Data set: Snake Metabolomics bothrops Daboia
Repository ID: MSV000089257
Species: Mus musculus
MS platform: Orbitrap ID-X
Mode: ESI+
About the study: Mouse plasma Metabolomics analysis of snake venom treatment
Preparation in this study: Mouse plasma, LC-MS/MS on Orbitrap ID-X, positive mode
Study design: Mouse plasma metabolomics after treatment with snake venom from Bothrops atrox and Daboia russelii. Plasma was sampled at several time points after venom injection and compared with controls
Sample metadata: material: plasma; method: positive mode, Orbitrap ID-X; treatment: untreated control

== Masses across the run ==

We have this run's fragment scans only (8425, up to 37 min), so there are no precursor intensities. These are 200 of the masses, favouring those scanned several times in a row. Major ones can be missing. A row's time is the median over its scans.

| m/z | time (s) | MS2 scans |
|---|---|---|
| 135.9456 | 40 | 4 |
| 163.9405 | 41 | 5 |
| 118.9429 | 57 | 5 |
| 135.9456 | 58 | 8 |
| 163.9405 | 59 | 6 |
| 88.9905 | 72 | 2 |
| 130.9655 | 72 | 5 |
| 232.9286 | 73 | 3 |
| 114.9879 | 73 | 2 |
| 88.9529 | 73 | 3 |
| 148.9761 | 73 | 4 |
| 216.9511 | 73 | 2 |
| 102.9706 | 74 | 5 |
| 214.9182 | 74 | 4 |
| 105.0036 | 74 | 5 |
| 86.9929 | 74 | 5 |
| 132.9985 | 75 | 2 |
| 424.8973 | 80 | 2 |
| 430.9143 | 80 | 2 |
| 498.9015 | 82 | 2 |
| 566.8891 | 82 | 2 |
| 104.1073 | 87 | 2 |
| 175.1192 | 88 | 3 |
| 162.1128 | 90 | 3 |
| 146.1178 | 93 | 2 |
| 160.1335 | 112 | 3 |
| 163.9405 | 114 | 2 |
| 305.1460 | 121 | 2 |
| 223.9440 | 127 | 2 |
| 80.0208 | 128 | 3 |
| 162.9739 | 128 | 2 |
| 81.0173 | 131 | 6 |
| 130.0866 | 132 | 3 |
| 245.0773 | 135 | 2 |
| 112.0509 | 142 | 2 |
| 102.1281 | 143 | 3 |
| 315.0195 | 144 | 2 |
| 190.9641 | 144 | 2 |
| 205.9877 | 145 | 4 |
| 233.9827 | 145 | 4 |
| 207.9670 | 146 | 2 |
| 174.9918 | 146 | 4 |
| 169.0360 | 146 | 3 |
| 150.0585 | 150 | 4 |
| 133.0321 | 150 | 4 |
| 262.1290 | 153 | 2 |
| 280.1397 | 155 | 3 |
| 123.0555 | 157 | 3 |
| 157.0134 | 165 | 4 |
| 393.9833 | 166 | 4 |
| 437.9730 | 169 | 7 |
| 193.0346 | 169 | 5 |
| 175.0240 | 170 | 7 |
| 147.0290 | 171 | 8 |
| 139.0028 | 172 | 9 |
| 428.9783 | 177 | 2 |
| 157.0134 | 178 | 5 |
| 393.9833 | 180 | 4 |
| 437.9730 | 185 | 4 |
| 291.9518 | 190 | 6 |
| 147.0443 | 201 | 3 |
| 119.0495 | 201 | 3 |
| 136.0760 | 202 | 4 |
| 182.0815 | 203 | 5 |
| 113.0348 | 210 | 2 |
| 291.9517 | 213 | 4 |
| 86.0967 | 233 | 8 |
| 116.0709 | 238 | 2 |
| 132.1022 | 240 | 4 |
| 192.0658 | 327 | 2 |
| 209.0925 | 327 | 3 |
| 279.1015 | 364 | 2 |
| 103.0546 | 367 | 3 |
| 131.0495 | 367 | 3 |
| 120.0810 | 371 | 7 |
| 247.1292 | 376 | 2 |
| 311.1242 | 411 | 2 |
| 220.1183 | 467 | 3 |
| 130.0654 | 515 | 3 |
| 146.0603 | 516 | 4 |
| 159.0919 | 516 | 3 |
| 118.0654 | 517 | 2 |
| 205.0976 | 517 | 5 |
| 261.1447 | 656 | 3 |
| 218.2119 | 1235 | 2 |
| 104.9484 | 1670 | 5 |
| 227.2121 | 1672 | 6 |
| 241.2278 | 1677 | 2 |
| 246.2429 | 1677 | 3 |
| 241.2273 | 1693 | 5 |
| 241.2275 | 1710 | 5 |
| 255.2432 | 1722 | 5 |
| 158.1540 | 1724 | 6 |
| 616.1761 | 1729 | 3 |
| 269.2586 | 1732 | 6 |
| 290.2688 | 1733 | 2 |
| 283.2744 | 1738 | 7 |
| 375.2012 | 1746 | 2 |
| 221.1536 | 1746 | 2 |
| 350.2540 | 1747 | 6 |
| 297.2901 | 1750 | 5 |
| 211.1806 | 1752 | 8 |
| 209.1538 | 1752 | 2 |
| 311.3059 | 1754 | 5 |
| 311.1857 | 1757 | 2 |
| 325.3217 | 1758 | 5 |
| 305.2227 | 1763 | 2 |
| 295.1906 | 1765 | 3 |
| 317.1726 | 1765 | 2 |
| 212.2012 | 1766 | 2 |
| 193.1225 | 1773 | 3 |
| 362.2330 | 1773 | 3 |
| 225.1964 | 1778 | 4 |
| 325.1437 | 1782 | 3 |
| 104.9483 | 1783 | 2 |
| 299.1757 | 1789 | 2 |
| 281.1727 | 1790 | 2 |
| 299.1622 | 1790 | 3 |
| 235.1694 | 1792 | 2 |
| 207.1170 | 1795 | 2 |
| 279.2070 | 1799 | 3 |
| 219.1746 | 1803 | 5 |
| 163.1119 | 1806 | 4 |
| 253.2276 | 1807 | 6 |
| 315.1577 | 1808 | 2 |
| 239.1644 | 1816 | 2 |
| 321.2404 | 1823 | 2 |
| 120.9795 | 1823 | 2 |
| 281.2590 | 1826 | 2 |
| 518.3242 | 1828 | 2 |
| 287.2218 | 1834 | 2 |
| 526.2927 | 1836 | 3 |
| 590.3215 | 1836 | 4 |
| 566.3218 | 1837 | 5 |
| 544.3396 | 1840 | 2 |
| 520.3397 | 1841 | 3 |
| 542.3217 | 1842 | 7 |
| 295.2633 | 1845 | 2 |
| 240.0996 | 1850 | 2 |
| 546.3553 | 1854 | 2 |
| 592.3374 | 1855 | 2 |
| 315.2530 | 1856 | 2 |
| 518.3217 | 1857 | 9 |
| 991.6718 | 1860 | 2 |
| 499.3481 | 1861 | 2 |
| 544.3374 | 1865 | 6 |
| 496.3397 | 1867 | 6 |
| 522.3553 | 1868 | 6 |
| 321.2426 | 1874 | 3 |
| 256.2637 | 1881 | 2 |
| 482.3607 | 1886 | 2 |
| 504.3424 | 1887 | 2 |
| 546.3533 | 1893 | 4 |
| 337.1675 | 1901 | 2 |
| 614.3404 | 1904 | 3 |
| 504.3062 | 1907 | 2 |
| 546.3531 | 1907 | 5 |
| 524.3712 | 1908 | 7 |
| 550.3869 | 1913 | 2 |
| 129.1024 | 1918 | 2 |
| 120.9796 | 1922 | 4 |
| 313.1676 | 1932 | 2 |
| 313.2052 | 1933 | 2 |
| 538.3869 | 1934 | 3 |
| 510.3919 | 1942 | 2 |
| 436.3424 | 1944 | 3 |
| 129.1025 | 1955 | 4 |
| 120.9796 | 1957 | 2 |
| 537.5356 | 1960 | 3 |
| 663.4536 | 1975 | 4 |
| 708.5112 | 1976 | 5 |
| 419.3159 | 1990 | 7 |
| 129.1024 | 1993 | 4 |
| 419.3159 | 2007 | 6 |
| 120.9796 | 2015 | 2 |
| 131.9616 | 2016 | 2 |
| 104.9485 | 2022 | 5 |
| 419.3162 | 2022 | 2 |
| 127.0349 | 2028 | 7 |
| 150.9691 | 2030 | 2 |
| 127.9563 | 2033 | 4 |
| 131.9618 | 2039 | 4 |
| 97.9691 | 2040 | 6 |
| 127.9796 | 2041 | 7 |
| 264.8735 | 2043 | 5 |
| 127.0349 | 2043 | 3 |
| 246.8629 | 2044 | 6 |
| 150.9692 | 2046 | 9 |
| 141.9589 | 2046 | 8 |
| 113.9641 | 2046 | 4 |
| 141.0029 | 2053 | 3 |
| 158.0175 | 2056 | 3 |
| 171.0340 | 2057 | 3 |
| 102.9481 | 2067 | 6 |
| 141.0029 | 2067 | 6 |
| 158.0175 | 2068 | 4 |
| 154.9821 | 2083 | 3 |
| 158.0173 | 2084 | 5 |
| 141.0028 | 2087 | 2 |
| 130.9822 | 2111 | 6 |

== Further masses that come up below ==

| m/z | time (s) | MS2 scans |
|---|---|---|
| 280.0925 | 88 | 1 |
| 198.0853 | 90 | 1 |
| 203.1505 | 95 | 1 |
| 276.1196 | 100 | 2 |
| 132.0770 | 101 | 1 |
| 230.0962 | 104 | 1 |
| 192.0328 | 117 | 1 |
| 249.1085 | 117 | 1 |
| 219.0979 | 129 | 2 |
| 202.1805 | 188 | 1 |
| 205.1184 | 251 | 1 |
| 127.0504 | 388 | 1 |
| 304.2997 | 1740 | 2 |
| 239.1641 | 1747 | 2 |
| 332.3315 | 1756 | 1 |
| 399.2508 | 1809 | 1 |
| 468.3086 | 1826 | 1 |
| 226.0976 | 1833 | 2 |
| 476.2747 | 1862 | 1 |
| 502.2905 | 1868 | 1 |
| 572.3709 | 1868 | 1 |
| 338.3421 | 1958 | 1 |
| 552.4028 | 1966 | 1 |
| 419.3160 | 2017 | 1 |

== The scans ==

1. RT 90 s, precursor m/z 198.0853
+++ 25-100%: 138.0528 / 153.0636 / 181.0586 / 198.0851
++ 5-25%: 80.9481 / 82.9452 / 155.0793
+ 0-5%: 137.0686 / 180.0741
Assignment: Citrulline, C6H13N3O3, [M+Na]+, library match (level 2). SMILES NC(=O)NCCCC(N)C(=O)O Stereochemistry is not determined.
Assigned peaks:
137.0686: C5H10N2NaO+ (CH3NO2 lost)
138.0528: C5H9NNaO2+ (CH4N2O lost)
153.0636: C5H10N2NaO2+ (CH3NO lost)
155.0793: C5H12N2NaO2+ (HNCO lost)
180.0741: C6H11N3NaO2+ (H2O lost)
181.0586: C6H10N2NaO3+ (NH3 lost)
198.0851: precursor

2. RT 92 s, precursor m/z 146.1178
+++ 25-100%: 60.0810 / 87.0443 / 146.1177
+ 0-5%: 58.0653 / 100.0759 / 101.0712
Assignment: [M]+ of C7H16NO2; best candidate, uncertain: Deoxycarnitine, C[N+](C)(C)CCCC(=O)O.
Assigned peaks:
60.0810: C3H10N+ (C4H6O2 lost)
87.0443: C4H7O2+ (C3H9N lost)
146.1177: precursor
Ranked candidates for C7H16NO2 [M]+:
Deoxycarnitine, C[N+](C)(C)CCCC(=O)O 0.67
Acetylcholine, CC(=O)OCC[N+](C)(C)C 0.16
not listed 0.17

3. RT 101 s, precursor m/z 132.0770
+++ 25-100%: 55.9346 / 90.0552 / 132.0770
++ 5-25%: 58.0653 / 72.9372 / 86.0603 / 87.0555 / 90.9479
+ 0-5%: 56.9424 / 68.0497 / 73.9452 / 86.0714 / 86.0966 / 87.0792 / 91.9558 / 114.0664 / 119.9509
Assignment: Likely Creatine, CN(CC(=O)O)C(=N)N (C4H9N3O2, [M+H]+). Likely class: Carboxylic acids and derivatives.
Assigned peaks:
58.0653: C3H8N+ (CH2N2O2 lost)
87.0555: C3H7N2O+ (CH3NO lost)
90.0552: C3H8NO2+ (CH2N2 lost)
132.0770: precursor
Ranked candidates for C4H9N3O2 [M+H]+:
Creatine, CN(CC(=O)O)C(=N)N 0.75
not listed 0.25

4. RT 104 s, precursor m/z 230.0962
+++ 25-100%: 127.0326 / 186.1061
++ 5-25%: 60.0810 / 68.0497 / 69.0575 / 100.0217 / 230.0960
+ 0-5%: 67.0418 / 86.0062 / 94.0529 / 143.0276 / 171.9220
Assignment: [M+H]+, C9H15N3O2S, C[N+](C)(C)C(Cc1cnc([S-])[nH]1)C(=O)O, Ergothioneine [level 2].
Assigned peaks:
60.0810: C3H10N+ protonated trimethylamine
68.0497: C4H6N+ (C5H10N2O2S lost)
86.0062: C3H4NS+ (C6H12N2O2 lost)
100.0217: C4H6NS+ (C5H10N2O2 lost)
127.0326: C5H7N2S+ (C4H9NO2 lost)
143.0276: C5H7N2OS+ (C4H9NO lost)
186.1061: C8H16N3S+ (CO2 lost)
230.0960: precursor

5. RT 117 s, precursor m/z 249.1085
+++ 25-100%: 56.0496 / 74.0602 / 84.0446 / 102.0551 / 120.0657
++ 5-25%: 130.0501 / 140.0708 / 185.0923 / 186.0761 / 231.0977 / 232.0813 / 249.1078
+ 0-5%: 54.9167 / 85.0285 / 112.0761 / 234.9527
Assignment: Likely gamma-glutamylthreonine, CC(O)C(NC(=O)CCC(N)C(=O)O)C(=O)O (C9H16N2O6, [M+H]+).
Assigned peaks:
56.0496: C3H6N+ (C6H11NO6 lost)
74.0602: C3H8NO+ (C6H9NO5 lost)
84.0446: C4H6NO+ (C5H11NO5 lost)
102.0551: C4H8NO2+ from *CCC(N)C(=O)O
112.0761: C6H10NO+ (C3H7NO5 lost)
120.0657: C4H10NO3+ from *NC(C(=O)O)C(C)O
130.0501: C5H8NO3+ from *C(=O)CCC(N)C(=O)O
140.0708: C7H10NO2+ (C2H7NO4 lost)
185.0923: C8H13N2O3+ (CH2O2 + H2O lost)
186.0761: C8H12NO4+ (CH5NO2 lost)
231.0977: C9H15N2O5+ (H2O lost)
232.0813: C9H14NO6+ (NH3 lost)
249.1078: precursor
Ranked candidates for C9H16N2O6 [M+H]+:
gamma-glutamylthreonine, CC(O)C(NC(=O)CCC(N)C(=O)O)C(=O)O 0.77
not listed 0.23

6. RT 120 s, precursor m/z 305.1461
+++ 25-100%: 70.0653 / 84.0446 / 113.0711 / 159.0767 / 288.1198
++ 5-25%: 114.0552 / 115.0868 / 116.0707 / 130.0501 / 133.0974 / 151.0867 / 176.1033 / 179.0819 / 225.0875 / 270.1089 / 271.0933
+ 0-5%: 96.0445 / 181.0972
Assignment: Likely gamma-glutamylcitrulline, NC(=O)NCCCC(NC(=O)CCC(N)C(=O)O)C(=O)O (C11H20N4O6, [M+H]+).
Assigned peaks:
70.0653: C4H8N+
84.0446: C4H6NO+
96.0445: C5H6NO+
113.0711: C5H9N2O+ (C6H12N2O5 lost)
114.0552: C5H8NO2+ (C6H13N3O4 lost)
115.0868: C5H11N2O+ (C6H10N2O5 lost)
116.0707: C5H10NO2+ (C6H11N3O4 lost)
130.0501: C5H8NO3+ from *C(=O)CCC(N)C(=O)O
133.0974: C5H13N2O2+ (C6H8N2O4 lost)
151.0867: C8H11N2O+ (C3H10N2O5 lost)
159.0767: C6H11N2O3+ from *C(CCCNC(N)=O)C(=O)O
176.1033: C6H14N3O3+ from *NC(CCCNC(N)=O)C(=O)O
179.0819: C9H11N2O2+
225.0875: C10H13N2O4+
270.1089: C11H16N3O5+ (H2O + NH3 lost)
288.1198: C11H18N3O6+ (NH3 lost)
Ranked candidates for C11H20N4O6 [M+H]+:
gamma-glutamylcitrulline, NC(=O)NCCCC(NC(=O)CCC(N)C(=O)O)C(=O)O 0.77
not listed 0.23

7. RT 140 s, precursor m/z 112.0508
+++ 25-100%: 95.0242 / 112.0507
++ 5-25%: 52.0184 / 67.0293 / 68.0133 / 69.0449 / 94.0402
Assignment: C4H5N3O, seen as [M+H]+. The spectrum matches Cytosine, Nc1ccnc(=O)[nH]1 (MSI level 2).
Assigned peaks:
52.0184: C3H2N+ (CH4N2O lost)
67.0293: C3H3N2+ (CH3NO lost)
68.0133: C3H2NO+ (CH4N2 lost)
69.0449: C3H5N2+ (HNCO lost)
94.0402: C4H4N3+ (H2O lost)
95.0242: C4H3N2O+ (NH3 lost)
112.0507: precursor

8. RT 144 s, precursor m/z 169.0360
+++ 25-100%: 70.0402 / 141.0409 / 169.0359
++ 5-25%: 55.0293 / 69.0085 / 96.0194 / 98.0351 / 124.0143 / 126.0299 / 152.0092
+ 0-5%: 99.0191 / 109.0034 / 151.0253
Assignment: Level 2: Uric acid | C5H4N4O3 | [M+H]+ | [nH]1c(=O)[nH]c2[nH]c(=O)[nH]c(=O)c12.
Assigned peaks:
55.0293: C2H3N2+ (C3H2N2O3 lost)
69.0085: C2HN2O+ (C3H4N2O2 lost)
96.0194: C3H2N3O+ (C2H3NO2 lost)
98.0351: C3H4N3O+ (C2HNO2 lost)
99.0191: C3H3N2O2+ (C2H2N2O lost)
124.0143: C4H2N3O2+ (CH3NO lost)
126.0299: C4H4N3O2+ (HNCO lost)
141.0409: C4H5N4O2+ (CO lost)
151.0253: C5H3N4O2+ (H2O lost)
169.0359: precursor

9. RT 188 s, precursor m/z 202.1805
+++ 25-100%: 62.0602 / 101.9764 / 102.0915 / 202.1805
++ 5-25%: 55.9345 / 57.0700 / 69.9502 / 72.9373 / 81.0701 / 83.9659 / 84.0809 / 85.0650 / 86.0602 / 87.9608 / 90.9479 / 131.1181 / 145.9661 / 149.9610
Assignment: [M+H]+ of C11H23NO2; probably 4-Hydroxy-1-(2-hydroxyethyl)-2,2,6,6-tetramethylpiperidine, CC1(C)CC(O)CC(C)(C)N1CCO or a near isomer.
Assigned peaks:
57.0700: C4H9+ (C7H15NO2 lost)
62.0602: C2H8NO+ (C9H16O lost)
81.0701: C6H9+
84.0809: C5H10N+ (C6H14O2 lost)
85.0650: C5H9O+ (C6H15NO lost)
86.0602: C4H8NO+ (C7H16O lost)
102.0915: C5H12NO+ (C6H12O lost)
202.1805: precursor
Ranked candidates for C11H23NO2 [M+H]+:
4-Hydroxy-1-(2-hydroxyethyl)-2,2,6,6-tetramethylpiperidine, CC1(C)CC(O)CC(C)(C)N1CCO 0.46
1-hydroxy-2,2,6-trimethyl-6-propylpiperidin-4-ol, CCCC1(C)CC(O)CC(C)(C)N1O 0.07
1-(1-hydroxyethyl)-2,2,6,6-tetramethylpiperidin-4-ol, CC(O)N1C(C)(C)CC(O)CC1(C)C 0.05
1-(2-hydroxyethyl)-2,2,5,6-tetramethylpiperidin-4-ol, CC1C(O)CC(C)(C)N(CCO)C1C 0.05
not listed 0.37

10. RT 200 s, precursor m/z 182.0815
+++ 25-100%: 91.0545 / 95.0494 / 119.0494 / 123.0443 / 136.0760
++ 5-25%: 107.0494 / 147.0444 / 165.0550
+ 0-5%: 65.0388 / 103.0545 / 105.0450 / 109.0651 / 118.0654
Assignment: [M+H]+ of Tyrosine (C9H11NO3); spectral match. NC(Cc1ccc(O)cc1)C(=O)O Regioisomers cannot be ruled out by MS2.
Assigned peaks:
65.0388: C5H5+ (C4H7NO3 lost)
91.0545: C7H7+ benzyl/tropylium
95.0494: C6H7O+ from *c1ccc(O)cc1
103.0545: C8H7+ (CH5NO3 lost)
107.0494: C7H7O+ hydroxybenzyl
109.0651: C7H9O+ from *Cc1ccc(O)cc1
118.0654: C8H8N+ (CH2O2 + H2O lost)
119.0494: C8H7O+ (CH5NO2 lost)
123.0443: C7H7O2+ (C2H5NO lost)
136.0760: C8H10NO+ tyrosine immonium
147.0444: C9H7O2+ (H2O + NH3 lost)
165.0550: C9H9O3+ (NH3 lost)

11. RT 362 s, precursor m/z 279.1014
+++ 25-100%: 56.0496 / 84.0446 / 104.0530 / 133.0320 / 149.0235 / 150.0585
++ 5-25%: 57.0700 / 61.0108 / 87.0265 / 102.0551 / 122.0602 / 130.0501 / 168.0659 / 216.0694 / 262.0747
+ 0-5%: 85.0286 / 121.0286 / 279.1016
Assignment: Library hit: gamma-Glutamylmethionine; C10H18N2O5S; [M+H]+; CSCCC(NC(=O)CCC(N)C(=O)O)C(=O)O.
Assigned peaks:
56.0496: C3H6N+
61.0108: C2H5S+
84.0446: C4H6NO+ (C6H13NO4S lost)
87.0265: C4H7S+ (C6H12N2O5 lost)
102.0551: C4H8NO2+ from *CCC(N)C(=O)O
104.0530: C4H10NS+ (C6H9NO5 lost)
122.0602: C7H8NO+
130.0501: C5H8NO3+ from *C(=O)CCC(N)C(=O)O
133.0320: C5H9O2S+ from *C(CCSC)C(=O)O
149.0235: C8H5O3+
150.0585: C5H12NO2S+ from *NC(CCSC)C(=O)O
168.0659: C8H10NO3+
279.1016: precursor

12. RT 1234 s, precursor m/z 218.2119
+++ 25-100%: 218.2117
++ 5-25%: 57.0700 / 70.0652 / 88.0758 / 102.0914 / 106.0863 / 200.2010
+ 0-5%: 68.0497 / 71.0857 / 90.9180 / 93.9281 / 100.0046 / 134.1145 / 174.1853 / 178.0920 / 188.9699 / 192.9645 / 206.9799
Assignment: [M+H]+ of C12H27NO2; best candidate, uncertain: 2-[2-hydroxyethyl(octyl)amino]ethanol, CCCCCCCCN(CCO)CCO. Likely class: Organonitrogen compounds.
Assigned peaks:
57.0700: C4H9+ (C8H19NO2 lost)
68.0497: C4H6N+
70.0652: C4H8N+
71.0857: C5H11+ (C7H17NO2 lost)
88.0758: C4H10NO+ (C8H18O lost)
102.0914: C5H12NO+ (C7H16O lost)
106.0863: C4H12NO2+ (C8H16 lost)
174.1853: C10H24NO+ (C2H4O lost)
200.2010: C12H26NO+ (H2O lost)
218.2117: precursor
Ranked candidates:
2-[2-hydroxyethyl(octyl)amino]ethanol, CCCCCCCCN(CCO)CCO as [M+H]+ 0.59
Dodecanoic acid, CCCCCCCCCCCC(=O)O as [M+NH4]+ 0.07
not listed 0.34

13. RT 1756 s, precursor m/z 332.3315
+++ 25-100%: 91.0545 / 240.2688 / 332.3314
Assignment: Benzyl-dimethyl-tetradecylammonium, CCCCCCCCCCCCCC[N+](C)(C)Cc1ccccc1 or a close isomer (C23H42N, [M]+). Likely class: Benzene and substituted derivatives.
Assigned peaks:
91.0545: C7H7+
240.2688: C16H34N+ (C7H8 lost)
332.3314: precursor

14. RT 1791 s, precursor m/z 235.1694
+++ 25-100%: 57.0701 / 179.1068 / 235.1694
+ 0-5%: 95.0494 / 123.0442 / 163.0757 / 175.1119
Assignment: Neutral formula C15H22O2 ([M+H]+); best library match 3,5-Ditert-butyl-4-hydroxybenzaldehyde, SMILES CC(C)(C)c1cc(C=O)cc(C(C)(C)C)c1O. Could also be Petasol (C=C(C)C1CC2(C)C(=CC1=O)CCC(O)C2C).
Assigned peaks:
57.0701: C4H9+ (C11H14O2 lost)
95.0494: C6H7O+ (C9H16O lost)
123.0442: C7H7O2+ (C8H16 lost)
163.0757: C10H11O2+ (C5H12 lost)
179.1068: C11H15O2+ (C4H8 lost)
235.1694: precursor

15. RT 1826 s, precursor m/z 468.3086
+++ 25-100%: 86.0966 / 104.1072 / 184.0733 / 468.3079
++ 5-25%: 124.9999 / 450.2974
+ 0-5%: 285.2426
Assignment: Fragments are those of a lysophosphatidylcholine. Mass fits LPC 14:0, C22H46NO7P, as [M+H]+. The spectrum gives chain length, not branching or attachment site.
Assigned peaks:
86.0966: C5H12N+
104.1072: C5H14NO+
124.9999: C2H6O4P+
184.0733: C5H15NO4P+
450.2974: C22H45NO6P+ (H2O lost)
468.3079: precursor

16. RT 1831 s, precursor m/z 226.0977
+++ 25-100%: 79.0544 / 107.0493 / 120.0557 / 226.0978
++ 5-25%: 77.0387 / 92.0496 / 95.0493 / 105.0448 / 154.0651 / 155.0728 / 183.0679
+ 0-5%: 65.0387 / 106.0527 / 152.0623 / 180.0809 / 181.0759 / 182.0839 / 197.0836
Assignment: [M+H]+ of Drometrizole (C13H11N3O); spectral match. c1(O)ccc(C)cc1-n1nc2ccccc2n1.
Assigned peaks:
65.0387: C5H5+ (C8H7N3O lost)
77.0387: C6H5+ phenyl
79.0544: C6H7+ (C7H5N3O lost)
92.0496: C6H6N+ (C7H6N2O lost)
95.0493: C6H7O+ (C7H5N3 lost)
105.0448: C6H5N2+ (C7H7NO lost)
107.0493: C7H7O+ from *c1cc(C)ccc1O
120.0557: C6H6N3+ from *n1nc2ccccc2n1
154.0651: C11H8N+ (C2H4N2O lost)
181.0759: C12H9N2+ (CH3NO lost)
183.0679: C12H9NO+•
226.0978: precursor

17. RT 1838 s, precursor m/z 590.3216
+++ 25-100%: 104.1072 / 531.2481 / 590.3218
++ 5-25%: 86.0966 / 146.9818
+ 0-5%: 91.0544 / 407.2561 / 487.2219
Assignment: Tentatively the lipid LPC 22:6 (C30H50NO7P, [M+Na]+).
Assigned peaks:
86.0966: C5H12N+
104.1072: C5H14NO+
146.9818: C2H5NaO4P+
531.2481: C27H41NaO7P+ (C3H9N lost)
590.3218: precursor

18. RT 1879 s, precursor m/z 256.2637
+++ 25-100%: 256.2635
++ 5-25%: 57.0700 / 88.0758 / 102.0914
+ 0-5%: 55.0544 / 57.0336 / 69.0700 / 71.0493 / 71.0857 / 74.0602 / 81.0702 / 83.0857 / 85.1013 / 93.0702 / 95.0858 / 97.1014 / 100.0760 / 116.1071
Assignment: C16H33NO, seen as [M+H]+. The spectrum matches Palmitamide, CCCCCCCCCCCCCCCC(N)=O (MSI level 2). The spectrum does not place double bonds or branches.
Assigned peaks:
55.0544: C4H7+
57.0700: C4H9+ (C12H25NO lost)
69.0700: C5H9+ (C11H25NO lost)
71.0493: C4H7O+ (C12H27N lost)
71.0857: C5H11+ (C11H23NO lost)
74.0602: C3H8NO+ (C13H26 lost)
81.0702: C6H9+
83.0857: C6H11+ (C10H23NO lost)
85.1013: C6H13+ (C10H21NO lost)
88.0758: C4H10NO+ (C12H24 lost)
95.0858: C7H11+
97.1014: C7H13+ (C9H21NO lost)
100.0760: C5H10NO+ (C11H24 lost)
102.0914: C5H12NO+ (C11H22 lost)
116.1071: C6H14NO+ (C10H20 lost)
256.2635: precursor

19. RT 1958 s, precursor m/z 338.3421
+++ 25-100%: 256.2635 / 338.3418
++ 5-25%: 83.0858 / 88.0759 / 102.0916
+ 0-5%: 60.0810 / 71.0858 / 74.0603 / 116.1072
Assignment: [M+H]+ of C22H43NO; probably N-cyclohexylhexadecanamide, CCCCCCCCCCCCCCCC(=O)NC1CCCCC1 or a near isomer.
Assigned peaks:
83.0858: C6H11+
88.0759: C4H10NO+
102.0916: C5H12NO+
256.2635: C16H34NO+ (C6H10 lost)
338.3418: precursor

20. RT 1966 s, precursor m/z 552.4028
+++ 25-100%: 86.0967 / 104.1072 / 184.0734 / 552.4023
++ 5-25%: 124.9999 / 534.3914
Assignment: lysophosphatidylcholine; LPC 20:0; C28H58NO7P; [M+H]+.
Assigned peaks:
86.0967: C5H12N+
104.1072: C5H14NO+
124.9999: C2H6O4P+
184.0734: C5H15NO4P+
534.3914: C28H57NO6P+ (H2O lost)
552.4023: precursor

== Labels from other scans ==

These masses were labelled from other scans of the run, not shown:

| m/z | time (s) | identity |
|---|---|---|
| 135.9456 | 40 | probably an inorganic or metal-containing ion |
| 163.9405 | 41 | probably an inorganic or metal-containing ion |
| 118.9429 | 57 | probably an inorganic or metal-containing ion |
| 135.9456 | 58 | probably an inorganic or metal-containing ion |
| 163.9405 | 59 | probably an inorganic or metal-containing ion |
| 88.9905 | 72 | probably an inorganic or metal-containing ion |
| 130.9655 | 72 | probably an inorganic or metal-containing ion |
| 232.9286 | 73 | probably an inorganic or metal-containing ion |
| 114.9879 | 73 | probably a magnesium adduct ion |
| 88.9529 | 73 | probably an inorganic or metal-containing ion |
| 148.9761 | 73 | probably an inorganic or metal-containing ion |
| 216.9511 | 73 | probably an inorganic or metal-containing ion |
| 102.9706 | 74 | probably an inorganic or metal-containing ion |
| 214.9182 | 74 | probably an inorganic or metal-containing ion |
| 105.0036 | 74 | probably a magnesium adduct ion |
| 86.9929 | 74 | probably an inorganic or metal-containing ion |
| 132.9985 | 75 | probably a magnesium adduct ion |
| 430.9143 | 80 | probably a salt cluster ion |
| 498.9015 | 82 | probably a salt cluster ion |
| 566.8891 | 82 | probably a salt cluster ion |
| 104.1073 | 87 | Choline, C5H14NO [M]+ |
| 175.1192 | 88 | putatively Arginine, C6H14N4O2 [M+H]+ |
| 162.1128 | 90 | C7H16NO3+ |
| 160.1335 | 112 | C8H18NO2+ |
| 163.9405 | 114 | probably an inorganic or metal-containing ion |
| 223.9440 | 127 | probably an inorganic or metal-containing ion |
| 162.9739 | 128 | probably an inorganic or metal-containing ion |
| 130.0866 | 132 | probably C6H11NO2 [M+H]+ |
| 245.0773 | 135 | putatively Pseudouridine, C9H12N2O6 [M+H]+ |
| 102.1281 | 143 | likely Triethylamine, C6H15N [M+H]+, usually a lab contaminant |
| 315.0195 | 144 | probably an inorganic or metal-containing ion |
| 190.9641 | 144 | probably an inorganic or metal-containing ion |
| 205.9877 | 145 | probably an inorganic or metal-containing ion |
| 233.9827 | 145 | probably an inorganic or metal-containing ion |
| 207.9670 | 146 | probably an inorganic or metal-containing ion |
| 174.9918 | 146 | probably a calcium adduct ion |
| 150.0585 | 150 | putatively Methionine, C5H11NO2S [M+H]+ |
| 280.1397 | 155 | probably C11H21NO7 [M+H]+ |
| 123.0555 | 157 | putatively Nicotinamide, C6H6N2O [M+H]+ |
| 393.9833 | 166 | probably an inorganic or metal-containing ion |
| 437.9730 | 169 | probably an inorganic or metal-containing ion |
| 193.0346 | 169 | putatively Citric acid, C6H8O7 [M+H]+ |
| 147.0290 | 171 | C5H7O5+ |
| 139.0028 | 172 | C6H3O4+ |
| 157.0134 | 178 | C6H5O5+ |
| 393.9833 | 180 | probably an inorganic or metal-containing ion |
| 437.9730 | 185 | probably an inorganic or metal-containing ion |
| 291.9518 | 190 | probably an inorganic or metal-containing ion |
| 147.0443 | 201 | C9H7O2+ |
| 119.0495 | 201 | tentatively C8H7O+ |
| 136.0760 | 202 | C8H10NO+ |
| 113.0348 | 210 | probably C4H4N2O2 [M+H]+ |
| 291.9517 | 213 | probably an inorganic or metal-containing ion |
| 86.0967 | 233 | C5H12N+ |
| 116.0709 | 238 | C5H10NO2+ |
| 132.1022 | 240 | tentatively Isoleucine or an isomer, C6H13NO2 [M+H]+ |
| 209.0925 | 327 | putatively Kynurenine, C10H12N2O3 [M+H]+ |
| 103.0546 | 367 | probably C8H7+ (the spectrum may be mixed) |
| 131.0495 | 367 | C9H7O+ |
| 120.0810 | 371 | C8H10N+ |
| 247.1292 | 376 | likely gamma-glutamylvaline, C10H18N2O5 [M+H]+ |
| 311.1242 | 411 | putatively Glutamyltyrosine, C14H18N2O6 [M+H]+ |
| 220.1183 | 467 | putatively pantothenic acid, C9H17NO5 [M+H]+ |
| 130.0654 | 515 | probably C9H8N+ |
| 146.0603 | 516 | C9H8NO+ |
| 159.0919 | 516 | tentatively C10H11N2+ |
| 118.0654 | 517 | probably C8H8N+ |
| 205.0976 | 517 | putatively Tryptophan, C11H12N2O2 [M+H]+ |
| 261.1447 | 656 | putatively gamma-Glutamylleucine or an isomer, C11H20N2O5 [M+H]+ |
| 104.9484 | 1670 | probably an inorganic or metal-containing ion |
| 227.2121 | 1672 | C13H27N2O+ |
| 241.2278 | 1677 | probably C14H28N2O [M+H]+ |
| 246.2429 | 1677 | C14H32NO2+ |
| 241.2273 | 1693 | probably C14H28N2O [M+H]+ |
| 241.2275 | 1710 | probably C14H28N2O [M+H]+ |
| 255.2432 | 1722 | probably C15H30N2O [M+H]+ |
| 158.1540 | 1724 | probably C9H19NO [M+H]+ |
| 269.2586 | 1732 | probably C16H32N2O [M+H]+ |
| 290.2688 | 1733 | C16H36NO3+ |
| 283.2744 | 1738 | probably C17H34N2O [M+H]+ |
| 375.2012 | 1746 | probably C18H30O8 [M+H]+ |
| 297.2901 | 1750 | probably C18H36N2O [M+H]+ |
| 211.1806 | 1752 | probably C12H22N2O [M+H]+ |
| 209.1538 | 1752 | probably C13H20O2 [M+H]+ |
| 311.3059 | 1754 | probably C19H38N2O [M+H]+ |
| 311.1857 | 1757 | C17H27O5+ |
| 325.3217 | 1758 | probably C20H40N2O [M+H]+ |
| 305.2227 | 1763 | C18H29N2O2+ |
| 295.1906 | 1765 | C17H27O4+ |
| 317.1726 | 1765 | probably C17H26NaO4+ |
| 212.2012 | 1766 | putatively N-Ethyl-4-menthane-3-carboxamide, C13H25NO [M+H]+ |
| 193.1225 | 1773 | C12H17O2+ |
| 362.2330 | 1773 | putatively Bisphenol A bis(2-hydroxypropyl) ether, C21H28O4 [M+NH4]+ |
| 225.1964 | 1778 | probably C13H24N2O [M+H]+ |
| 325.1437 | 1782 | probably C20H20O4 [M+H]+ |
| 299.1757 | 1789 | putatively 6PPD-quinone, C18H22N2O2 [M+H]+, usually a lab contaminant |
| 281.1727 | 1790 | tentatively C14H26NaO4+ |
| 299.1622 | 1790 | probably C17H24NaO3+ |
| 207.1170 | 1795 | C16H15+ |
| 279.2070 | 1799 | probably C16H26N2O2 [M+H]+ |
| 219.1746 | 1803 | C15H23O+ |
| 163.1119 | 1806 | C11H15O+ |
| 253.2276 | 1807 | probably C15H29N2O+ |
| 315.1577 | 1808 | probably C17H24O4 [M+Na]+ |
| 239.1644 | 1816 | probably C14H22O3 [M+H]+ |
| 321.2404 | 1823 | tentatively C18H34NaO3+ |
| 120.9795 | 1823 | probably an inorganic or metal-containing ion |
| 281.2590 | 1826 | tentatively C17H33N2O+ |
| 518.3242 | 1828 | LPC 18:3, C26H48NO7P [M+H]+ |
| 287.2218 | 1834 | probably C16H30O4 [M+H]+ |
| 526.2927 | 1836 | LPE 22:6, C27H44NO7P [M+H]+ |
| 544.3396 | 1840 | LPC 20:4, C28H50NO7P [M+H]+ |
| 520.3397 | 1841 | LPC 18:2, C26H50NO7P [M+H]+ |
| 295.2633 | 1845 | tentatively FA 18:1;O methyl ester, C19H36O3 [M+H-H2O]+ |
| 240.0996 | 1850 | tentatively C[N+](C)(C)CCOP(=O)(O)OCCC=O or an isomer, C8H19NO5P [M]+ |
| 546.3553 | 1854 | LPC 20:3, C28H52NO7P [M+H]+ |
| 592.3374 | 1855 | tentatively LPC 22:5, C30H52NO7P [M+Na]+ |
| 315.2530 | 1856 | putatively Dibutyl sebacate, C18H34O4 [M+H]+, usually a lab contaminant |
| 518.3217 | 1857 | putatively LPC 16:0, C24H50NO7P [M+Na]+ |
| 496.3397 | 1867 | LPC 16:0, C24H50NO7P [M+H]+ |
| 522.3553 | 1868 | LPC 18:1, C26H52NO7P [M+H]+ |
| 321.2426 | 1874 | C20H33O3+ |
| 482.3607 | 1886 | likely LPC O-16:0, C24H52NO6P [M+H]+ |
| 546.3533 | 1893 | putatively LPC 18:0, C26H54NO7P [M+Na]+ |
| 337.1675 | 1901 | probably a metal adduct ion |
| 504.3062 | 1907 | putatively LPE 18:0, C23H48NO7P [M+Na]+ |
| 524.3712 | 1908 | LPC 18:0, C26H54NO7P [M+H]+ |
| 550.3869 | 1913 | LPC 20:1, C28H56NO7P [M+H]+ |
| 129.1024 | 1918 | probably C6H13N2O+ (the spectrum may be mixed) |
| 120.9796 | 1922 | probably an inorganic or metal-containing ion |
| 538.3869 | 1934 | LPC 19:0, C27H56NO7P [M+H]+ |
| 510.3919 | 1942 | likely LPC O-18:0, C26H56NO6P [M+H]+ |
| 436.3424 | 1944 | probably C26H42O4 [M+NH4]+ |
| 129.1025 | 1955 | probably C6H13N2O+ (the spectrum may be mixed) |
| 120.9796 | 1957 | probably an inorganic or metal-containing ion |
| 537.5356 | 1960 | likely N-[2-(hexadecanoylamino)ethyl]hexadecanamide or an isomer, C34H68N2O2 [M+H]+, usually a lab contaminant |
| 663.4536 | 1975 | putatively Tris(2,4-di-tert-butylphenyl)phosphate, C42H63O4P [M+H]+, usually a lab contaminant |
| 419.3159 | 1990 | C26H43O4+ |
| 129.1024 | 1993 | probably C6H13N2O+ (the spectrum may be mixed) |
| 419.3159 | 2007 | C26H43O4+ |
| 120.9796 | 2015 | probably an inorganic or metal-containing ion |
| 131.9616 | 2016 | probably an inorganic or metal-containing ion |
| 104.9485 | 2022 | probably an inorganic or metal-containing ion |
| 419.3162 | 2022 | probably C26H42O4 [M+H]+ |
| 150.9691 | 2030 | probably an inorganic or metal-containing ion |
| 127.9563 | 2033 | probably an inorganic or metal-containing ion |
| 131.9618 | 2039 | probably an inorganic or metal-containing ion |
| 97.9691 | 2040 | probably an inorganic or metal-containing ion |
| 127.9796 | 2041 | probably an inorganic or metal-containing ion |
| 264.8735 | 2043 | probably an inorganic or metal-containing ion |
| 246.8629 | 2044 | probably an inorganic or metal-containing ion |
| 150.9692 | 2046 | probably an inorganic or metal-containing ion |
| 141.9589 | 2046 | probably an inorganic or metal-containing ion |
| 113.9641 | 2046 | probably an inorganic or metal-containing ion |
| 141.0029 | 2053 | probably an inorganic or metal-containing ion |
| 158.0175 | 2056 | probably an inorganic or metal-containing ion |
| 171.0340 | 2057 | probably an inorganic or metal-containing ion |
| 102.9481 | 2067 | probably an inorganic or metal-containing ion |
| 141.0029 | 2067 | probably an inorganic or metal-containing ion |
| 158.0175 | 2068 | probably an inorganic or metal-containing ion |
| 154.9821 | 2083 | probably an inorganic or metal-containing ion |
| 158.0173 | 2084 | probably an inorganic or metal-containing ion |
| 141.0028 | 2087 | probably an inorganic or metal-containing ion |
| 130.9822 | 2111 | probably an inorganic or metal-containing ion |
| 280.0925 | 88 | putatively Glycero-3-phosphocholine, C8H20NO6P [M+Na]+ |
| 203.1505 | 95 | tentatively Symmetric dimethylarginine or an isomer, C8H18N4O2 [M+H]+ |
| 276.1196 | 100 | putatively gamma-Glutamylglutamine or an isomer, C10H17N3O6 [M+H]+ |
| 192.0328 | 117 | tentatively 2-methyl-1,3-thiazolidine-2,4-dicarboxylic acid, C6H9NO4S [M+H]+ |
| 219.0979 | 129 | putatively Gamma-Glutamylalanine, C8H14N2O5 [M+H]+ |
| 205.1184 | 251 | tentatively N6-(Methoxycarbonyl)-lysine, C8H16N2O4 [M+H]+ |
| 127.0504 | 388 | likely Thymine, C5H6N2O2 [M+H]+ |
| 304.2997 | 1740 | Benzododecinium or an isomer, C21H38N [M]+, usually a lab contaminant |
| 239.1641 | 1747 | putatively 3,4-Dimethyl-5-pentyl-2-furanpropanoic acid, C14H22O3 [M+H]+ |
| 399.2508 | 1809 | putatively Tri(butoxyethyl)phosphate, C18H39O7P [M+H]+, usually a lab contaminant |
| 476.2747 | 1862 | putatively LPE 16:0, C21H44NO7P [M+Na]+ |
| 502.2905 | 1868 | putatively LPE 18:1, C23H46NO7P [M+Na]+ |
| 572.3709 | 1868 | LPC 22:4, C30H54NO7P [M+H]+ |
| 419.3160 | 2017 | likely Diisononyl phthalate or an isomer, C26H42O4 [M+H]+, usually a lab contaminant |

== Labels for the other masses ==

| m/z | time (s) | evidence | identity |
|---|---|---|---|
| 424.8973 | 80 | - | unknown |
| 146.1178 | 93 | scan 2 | tentatively Deoxycarnitine, C7H16NO2 [M]+ |
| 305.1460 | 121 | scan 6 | likely gamma-glutamylcitrulline, C11H20N4O6 [M+H]+ |
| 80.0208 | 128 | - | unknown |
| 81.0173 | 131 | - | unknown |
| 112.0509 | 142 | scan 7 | putatively Cytosine, C4H5N3O [M+H]+ |
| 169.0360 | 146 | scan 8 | putatively Uric acid, C5H4N4O3 [M+H]+ |
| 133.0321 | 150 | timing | probably [M+H-NH3]+ of the molecule that gives 150.0585 (putatively Methionine) |
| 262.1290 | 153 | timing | probably [M+H-H2O]+ of the molecule that gives 280.1397 (C11H21NO7) |
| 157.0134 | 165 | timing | probably [M+H-2H2O]+ of the molecule that gives 193.0346 (putatively Citric acid) |
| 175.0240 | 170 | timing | probably [M+H-H2O]+ of the molecule that gives 193.0346 (putatively Citric acid) |
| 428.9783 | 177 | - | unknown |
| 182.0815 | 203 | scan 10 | putatively Tyrosine, C9H11NO3 [M+H]+ |
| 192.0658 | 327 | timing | probably [M+H-NH3]+ of the molecule that gives 209.0925 (putatively Kynurenine) |
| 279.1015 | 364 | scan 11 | putatively gamma-Glutamylmethionine, C10H18N2O5S [M+H]+ |
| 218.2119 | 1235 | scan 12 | tentatively 2-[2-hydroxyethyl(octyl)amino]ethanol, C12H27NO2 [M+H]+, usually a lab contaminant |
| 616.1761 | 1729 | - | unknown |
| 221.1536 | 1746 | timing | probably [M+H-H2O]+ of the molecule that gives 239.1641 (putatively 3,4-Dimethyl-5-pentyl-2-furanpropanoic acid) |
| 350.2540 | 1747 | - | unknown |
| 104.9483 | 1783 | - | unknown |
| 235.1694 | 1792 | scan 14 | putatively 3,5-Ditert-butyl-4-hydroxybenzaldehyde or an isomer, C15H22O2 [M+H]+, usually a lab contaminant |
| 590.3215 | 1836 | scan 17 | tentatively LPC 22:6, C30H50NO7P [M+Na]+ |
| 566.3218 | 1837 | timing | probably [M+Na]+ of the molecule that gives 544.3396 (LPC 20:4) |
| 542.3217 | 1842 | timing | probably [M+Na]+ of the molecule that gives 520.3397 (LPC 18:2) |
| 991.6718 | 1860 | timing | probably [2M+H]+ of the molecule that gives 518.3217 (putatively LPC 16:0) |
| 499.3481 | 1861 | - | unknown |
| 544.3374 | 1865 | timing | probably [M+Na]+ of the molecule that gives 522.3553 (LPC 18:1) |
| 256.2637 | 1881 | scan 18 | putatively Palmitamide or an isomer, C16H33NO [M+H]+, usually a lab contaminant |
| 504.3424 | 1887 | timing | probably [M+Na]+ of the molecule that gives 482.3607 (likely LPC O-16:0) |
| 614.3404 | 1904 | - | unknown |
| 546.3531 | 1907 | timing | probably [M+Na]+ of the molecule that gives 524.3712 (LPC 18:0) |
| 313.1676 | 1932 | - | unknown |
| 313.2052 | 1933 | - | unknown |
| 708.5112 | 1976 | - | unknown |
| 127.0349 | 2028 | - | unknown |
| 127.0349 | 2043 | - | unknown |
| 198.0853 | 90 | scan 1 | putatively Citrulline, C6H13N3O3 [M+Na]+ |
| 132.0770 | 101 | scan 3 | likely Creatine, C4H9N3O2 [M+H]+ |
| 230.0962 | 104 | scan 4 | putatively Ergothioneine, C9H15N3O2S [M+H]+ |
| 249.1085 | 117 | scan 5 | likely gamma-glutamylthreonine, C9H16N2O6 [M+H]+ |
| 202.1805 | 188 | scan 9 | likely 4-Hydroxy-1-(2-hydroxyethyl)-2,2,6,6-tetramethylpiperidine or an isomer, C11H23NO2 [M+H]+, usually a lab contaminant |
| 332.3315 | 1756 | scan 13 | Benzyl-dimethyl-tetradecylammonium or an isomer, C23H42N [M]+, usually a lab contaminant |
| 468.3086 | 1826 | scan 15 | LPC 14:0, C22H46NO7P [M+H]+ |
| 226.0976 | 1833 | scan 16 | putatively Drometrizole, C13H11N3O [M+H]+, usually a lab contaminant |
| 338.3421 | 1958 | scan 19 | likely N-cyclohexylhexadecanamide or an isomer, C22H43NO [M+H]+, usually a lab contaminant |
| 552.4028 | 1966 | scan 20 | LPC 20:0, C28H58NO7P [M+H]+ |

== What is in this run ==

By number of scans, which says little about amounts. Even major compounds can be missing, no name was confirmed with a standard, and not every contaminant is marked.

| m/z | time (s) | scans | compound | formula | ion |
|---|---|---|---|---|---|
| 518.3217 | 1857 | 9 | putatively LPC 16:0 | C24H50NO7P | [M+Na]+ |
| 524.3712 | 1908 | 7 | LPC 18:0 | C26H54NO7P | [M+H]+ |
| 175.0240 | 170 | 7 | putatively Citric acid | C6H8O7 | probably [M+H-H2O]+ |
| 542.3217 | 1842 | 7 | LPC 18:2 | C26H50NO7P | probably [M+Na]+ |
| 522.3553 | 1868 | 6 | LPC 18:1 | C26H52NO7P | [M+H]+ |
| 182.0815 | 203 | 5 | putatively Tyrosine | C9H11NO3 | [M+H]+ |
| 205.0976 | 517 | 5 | putatively Tryptophan | C11H12N2O2 | [M+H]+ |
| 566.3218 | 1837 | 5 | LPC 20:4 | C28H50NO7P | probably [M+Na]+ |
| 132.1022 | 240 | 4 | tentatively Isoleucine or an isomer | C6H13NO2 | [M+H]+ |
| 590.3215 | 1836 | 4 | tentatively LPC 22:6 | C30H50NO7P | [M+Na]+ |
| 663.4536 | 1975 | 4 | putatively Tris(2,4-di-tert-butylphenyl)phosphate, usually a lab contaminant | C42H63O4P | [M+H]+ |
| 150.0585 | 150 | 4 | putatively Methionine | C5H11NO2S | [M+H]+ |
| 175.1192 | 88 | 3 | putatively Arginine | C6H14N4O2 | [M+H]+ |
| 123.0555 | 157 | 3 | putatively Nicotinamide | C6H6N2O | [M+H]+ |
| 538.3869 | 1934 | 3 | LPC 19:0 | C27H56NO7P | [M+H]+ |
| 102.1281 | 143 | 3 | likely Triethylamine, usually a lab contaminant | C6H15N | [M+H]+ |
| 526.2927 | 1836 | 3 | LPE 22:6 | C27H44NO7P | [M+H]+ |
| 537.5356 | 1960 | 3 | likely N-[2-(hexadecanoylamino)ethyl]hexadecanamide or an isomer, usually a lab contaminant | C34H68N2O2 | [M+H]+ |
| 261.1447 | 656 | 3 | putatively gamma-Glutamylleucine or an isomer | C11H20N2O5 | [M+H]+ |
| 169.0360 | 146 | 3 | putatively Uric acid | C5H4N4O3 | [M+H]+ |
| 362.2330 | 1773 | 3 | putatively Bisphenol A bis(2-hydroxypropyl) ether | C21H28O4 | [M+NH4]+ |
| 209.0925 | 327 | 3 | putatively Kynurenine | C10H12N2O3 | [M+H]+ |
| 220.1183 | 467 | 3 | putatively pantothenic acid | C9H17NO5 | [M+H]+ |
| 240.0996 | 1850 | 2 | tentatively C[N+](C)(C)CCOP(=O)(O)OCCC=O or an isomer | C8H19NO5P | [M]+ |
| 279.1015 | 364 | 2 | putatively gamma-Glutamylmethionine | C10H18N2O5S | [M+H]+ |
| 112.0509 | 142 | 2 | putatively Cytosine | C4H5N3O | [M+H]+ |
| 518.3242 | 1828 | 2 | LPC 18:3 | C26H48NO7P | [M+H]+ |
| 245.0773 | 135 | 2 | putatively Pseudouridine | C9H12N2O6 | [M+H]+ |
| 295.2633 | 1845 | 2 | tentatively FA 18:1;O methyl ester | C19H36O3 | [M+H-H2O]+ |
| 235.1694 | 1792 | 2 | putatively 3,5-Ditert-butyl-4-hydroxybenzaldehyde or an isomer, usually a lab contaminant | C15H22O2 | [M+H]+ |
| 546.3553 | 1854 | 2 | LPC 20:3 | C28H52NO7P | [M+H]+ |
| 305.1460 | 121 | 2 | likely gamma-glutamylcitrulline | C11H20N4O6 | [M+H]+ |
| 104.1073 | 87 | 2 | Choline | C5H14NO | [M]+ |
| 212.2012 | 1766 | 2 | putatively N-Ethyl-4-menthane-3-carboxamide | C13H25NO | [M+H]+ |
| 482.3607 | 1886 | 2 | likely LPC O-16:0 | C24H52NO6P | [M+H]+ |
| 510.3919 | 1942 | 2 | likely LPC O-18:0 | C26H56NO6P | [M+H]+ |
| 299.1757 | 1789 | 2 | putatively 6PPD-quinone, usually a lab contaminant | C18H22N2O2 | [M+H]+ |
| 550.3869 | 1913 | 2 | LPC 20:1 | C28H56NO7P | [M+H]+ |
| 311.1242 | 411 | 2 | putatively Glutamyltyrosine | C14H18N2O6 | [M+H]+ |
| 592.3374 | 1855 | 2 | tentatively LPC 22:5 | C30H52NO7P | [M+Na]+ |
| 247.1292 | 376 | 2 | likely gamma-glutamylvaline | C10H18N2O5 | [M+H]+ |
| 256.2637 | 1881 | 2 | putatively Palmitamide or an isomer, usually a lab contaminant | C16H33NO | [M+H]+ |
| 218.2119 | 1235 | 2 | tentatively 2-[2-hydroxyethyl(octyl)amino]ethanol, usually a lab contaminant | C12H27NO2 | [M+H]+ |
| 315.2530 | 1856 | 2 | putatively Dibutyl sebacate, usually a lab contaminant | C18H34O4 | [M+H]+ |
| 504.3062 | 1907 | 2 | putatively LPE 18:0 | C23H48NO7P | [M+Na]+ |
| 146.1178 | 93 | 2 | tentatively Deoxycarnitine | C7H16NO2 | [M]+ |
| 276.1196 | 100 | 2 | putatively gamma-Glutamylglutamine or an isomer | C10H17N3O6 | [M+H]+ |
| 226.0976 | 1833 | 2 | putatively Drometrizole, usually a lab contaminant | C13H11N3O | [M+H]+ |
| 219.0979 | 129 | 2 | putatively Gamma-Glutamylalanine | C8H14N2O5 | [M+H]+ |
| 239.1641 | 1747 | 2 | putatively 3,4-Dimethyl-5-pentyl-2-furanpropanoic acid | C14H22O3 | [M+H]+ |
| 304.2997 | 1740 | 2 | Benzododecinium or an isomer, usually a lab contaminant | C21H38N | [M]+ |
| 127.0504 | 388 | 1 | likely Thymine | C5H6N2O2 | [M+H]+ |
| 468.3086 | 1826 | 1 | LPC 14:0 | C22H46NO7P | [M+H]+ |
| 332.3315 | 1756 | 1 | Benzyl-dimethyl-tetradecylammonium or an isomer, usually a lab contaminant | C23H42N | [M]+ |
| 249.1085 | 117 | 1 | likely gamma-glutamylthreonine | C9H16N2O6 | [M+H]+ |
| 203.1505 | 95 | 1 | tentatively Symmetric dimethylarginine or an isomer | C8H18N4O2 | [M+H]+ |
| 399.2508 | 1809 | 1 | putatively Tri(butoxyethyl)phosphate, usually a lab contaminant | C18H39O7P | [M+H]+ |
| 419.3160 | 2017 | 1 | likely Diisononyl phthalate or an isomer, usually a lab contaminant | C26H42O4 | [M+H]+ |
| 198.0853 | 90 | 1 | putatively Citrulline | C6H13N3O3 | [M+Na]+ |
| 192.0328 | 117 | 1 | tentatively 2-methyl-1,3-thiazolidine-2,4-dicarboxylic acid | C6H9NO4S | [M+H]+ |
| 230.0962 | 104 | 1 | putatively Ergothioneine | C9H15N3O2S | [M+H]+ |
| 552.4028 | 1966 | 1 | LPC 20:0 | C28H58NO7P | [M+H]+ |
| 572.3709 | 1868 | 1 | LPC 22:4 | C30H54NO7P | [M+H]+ |
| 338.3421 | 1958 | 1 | likely N-cyclohexylhexadecanamide or an isomer, usually a lab contaminant | C22H43NO | [M+H]+ |
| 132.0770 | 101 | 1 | likely Creatine | C4H9N3O2 | [M+H]+ |
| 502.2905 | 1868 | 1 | putatively LPE 18:1 | C23H46NO7P | [M+Na]+ |
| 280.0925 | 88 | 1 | putatively Glycero-3-phosphocholine | C8H20NO6P | [M+Na]+ |
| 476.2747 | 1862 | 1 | putatively LPE 16:0 | C21H44NO7P | [M+Na]+ |
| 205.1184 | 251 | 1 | tentatively N6-(Methoxycarbonyl)-lysine | C8H16N2O4 | [M+H]+ |
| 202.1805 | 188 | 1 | likely 4-Hydroxy-1-(2-hydroxyethyl)-2,2,6,6-tetramethylpiperidine or an isomer, usually a lab contaminant | C11H23NO2 | [M+H]+ |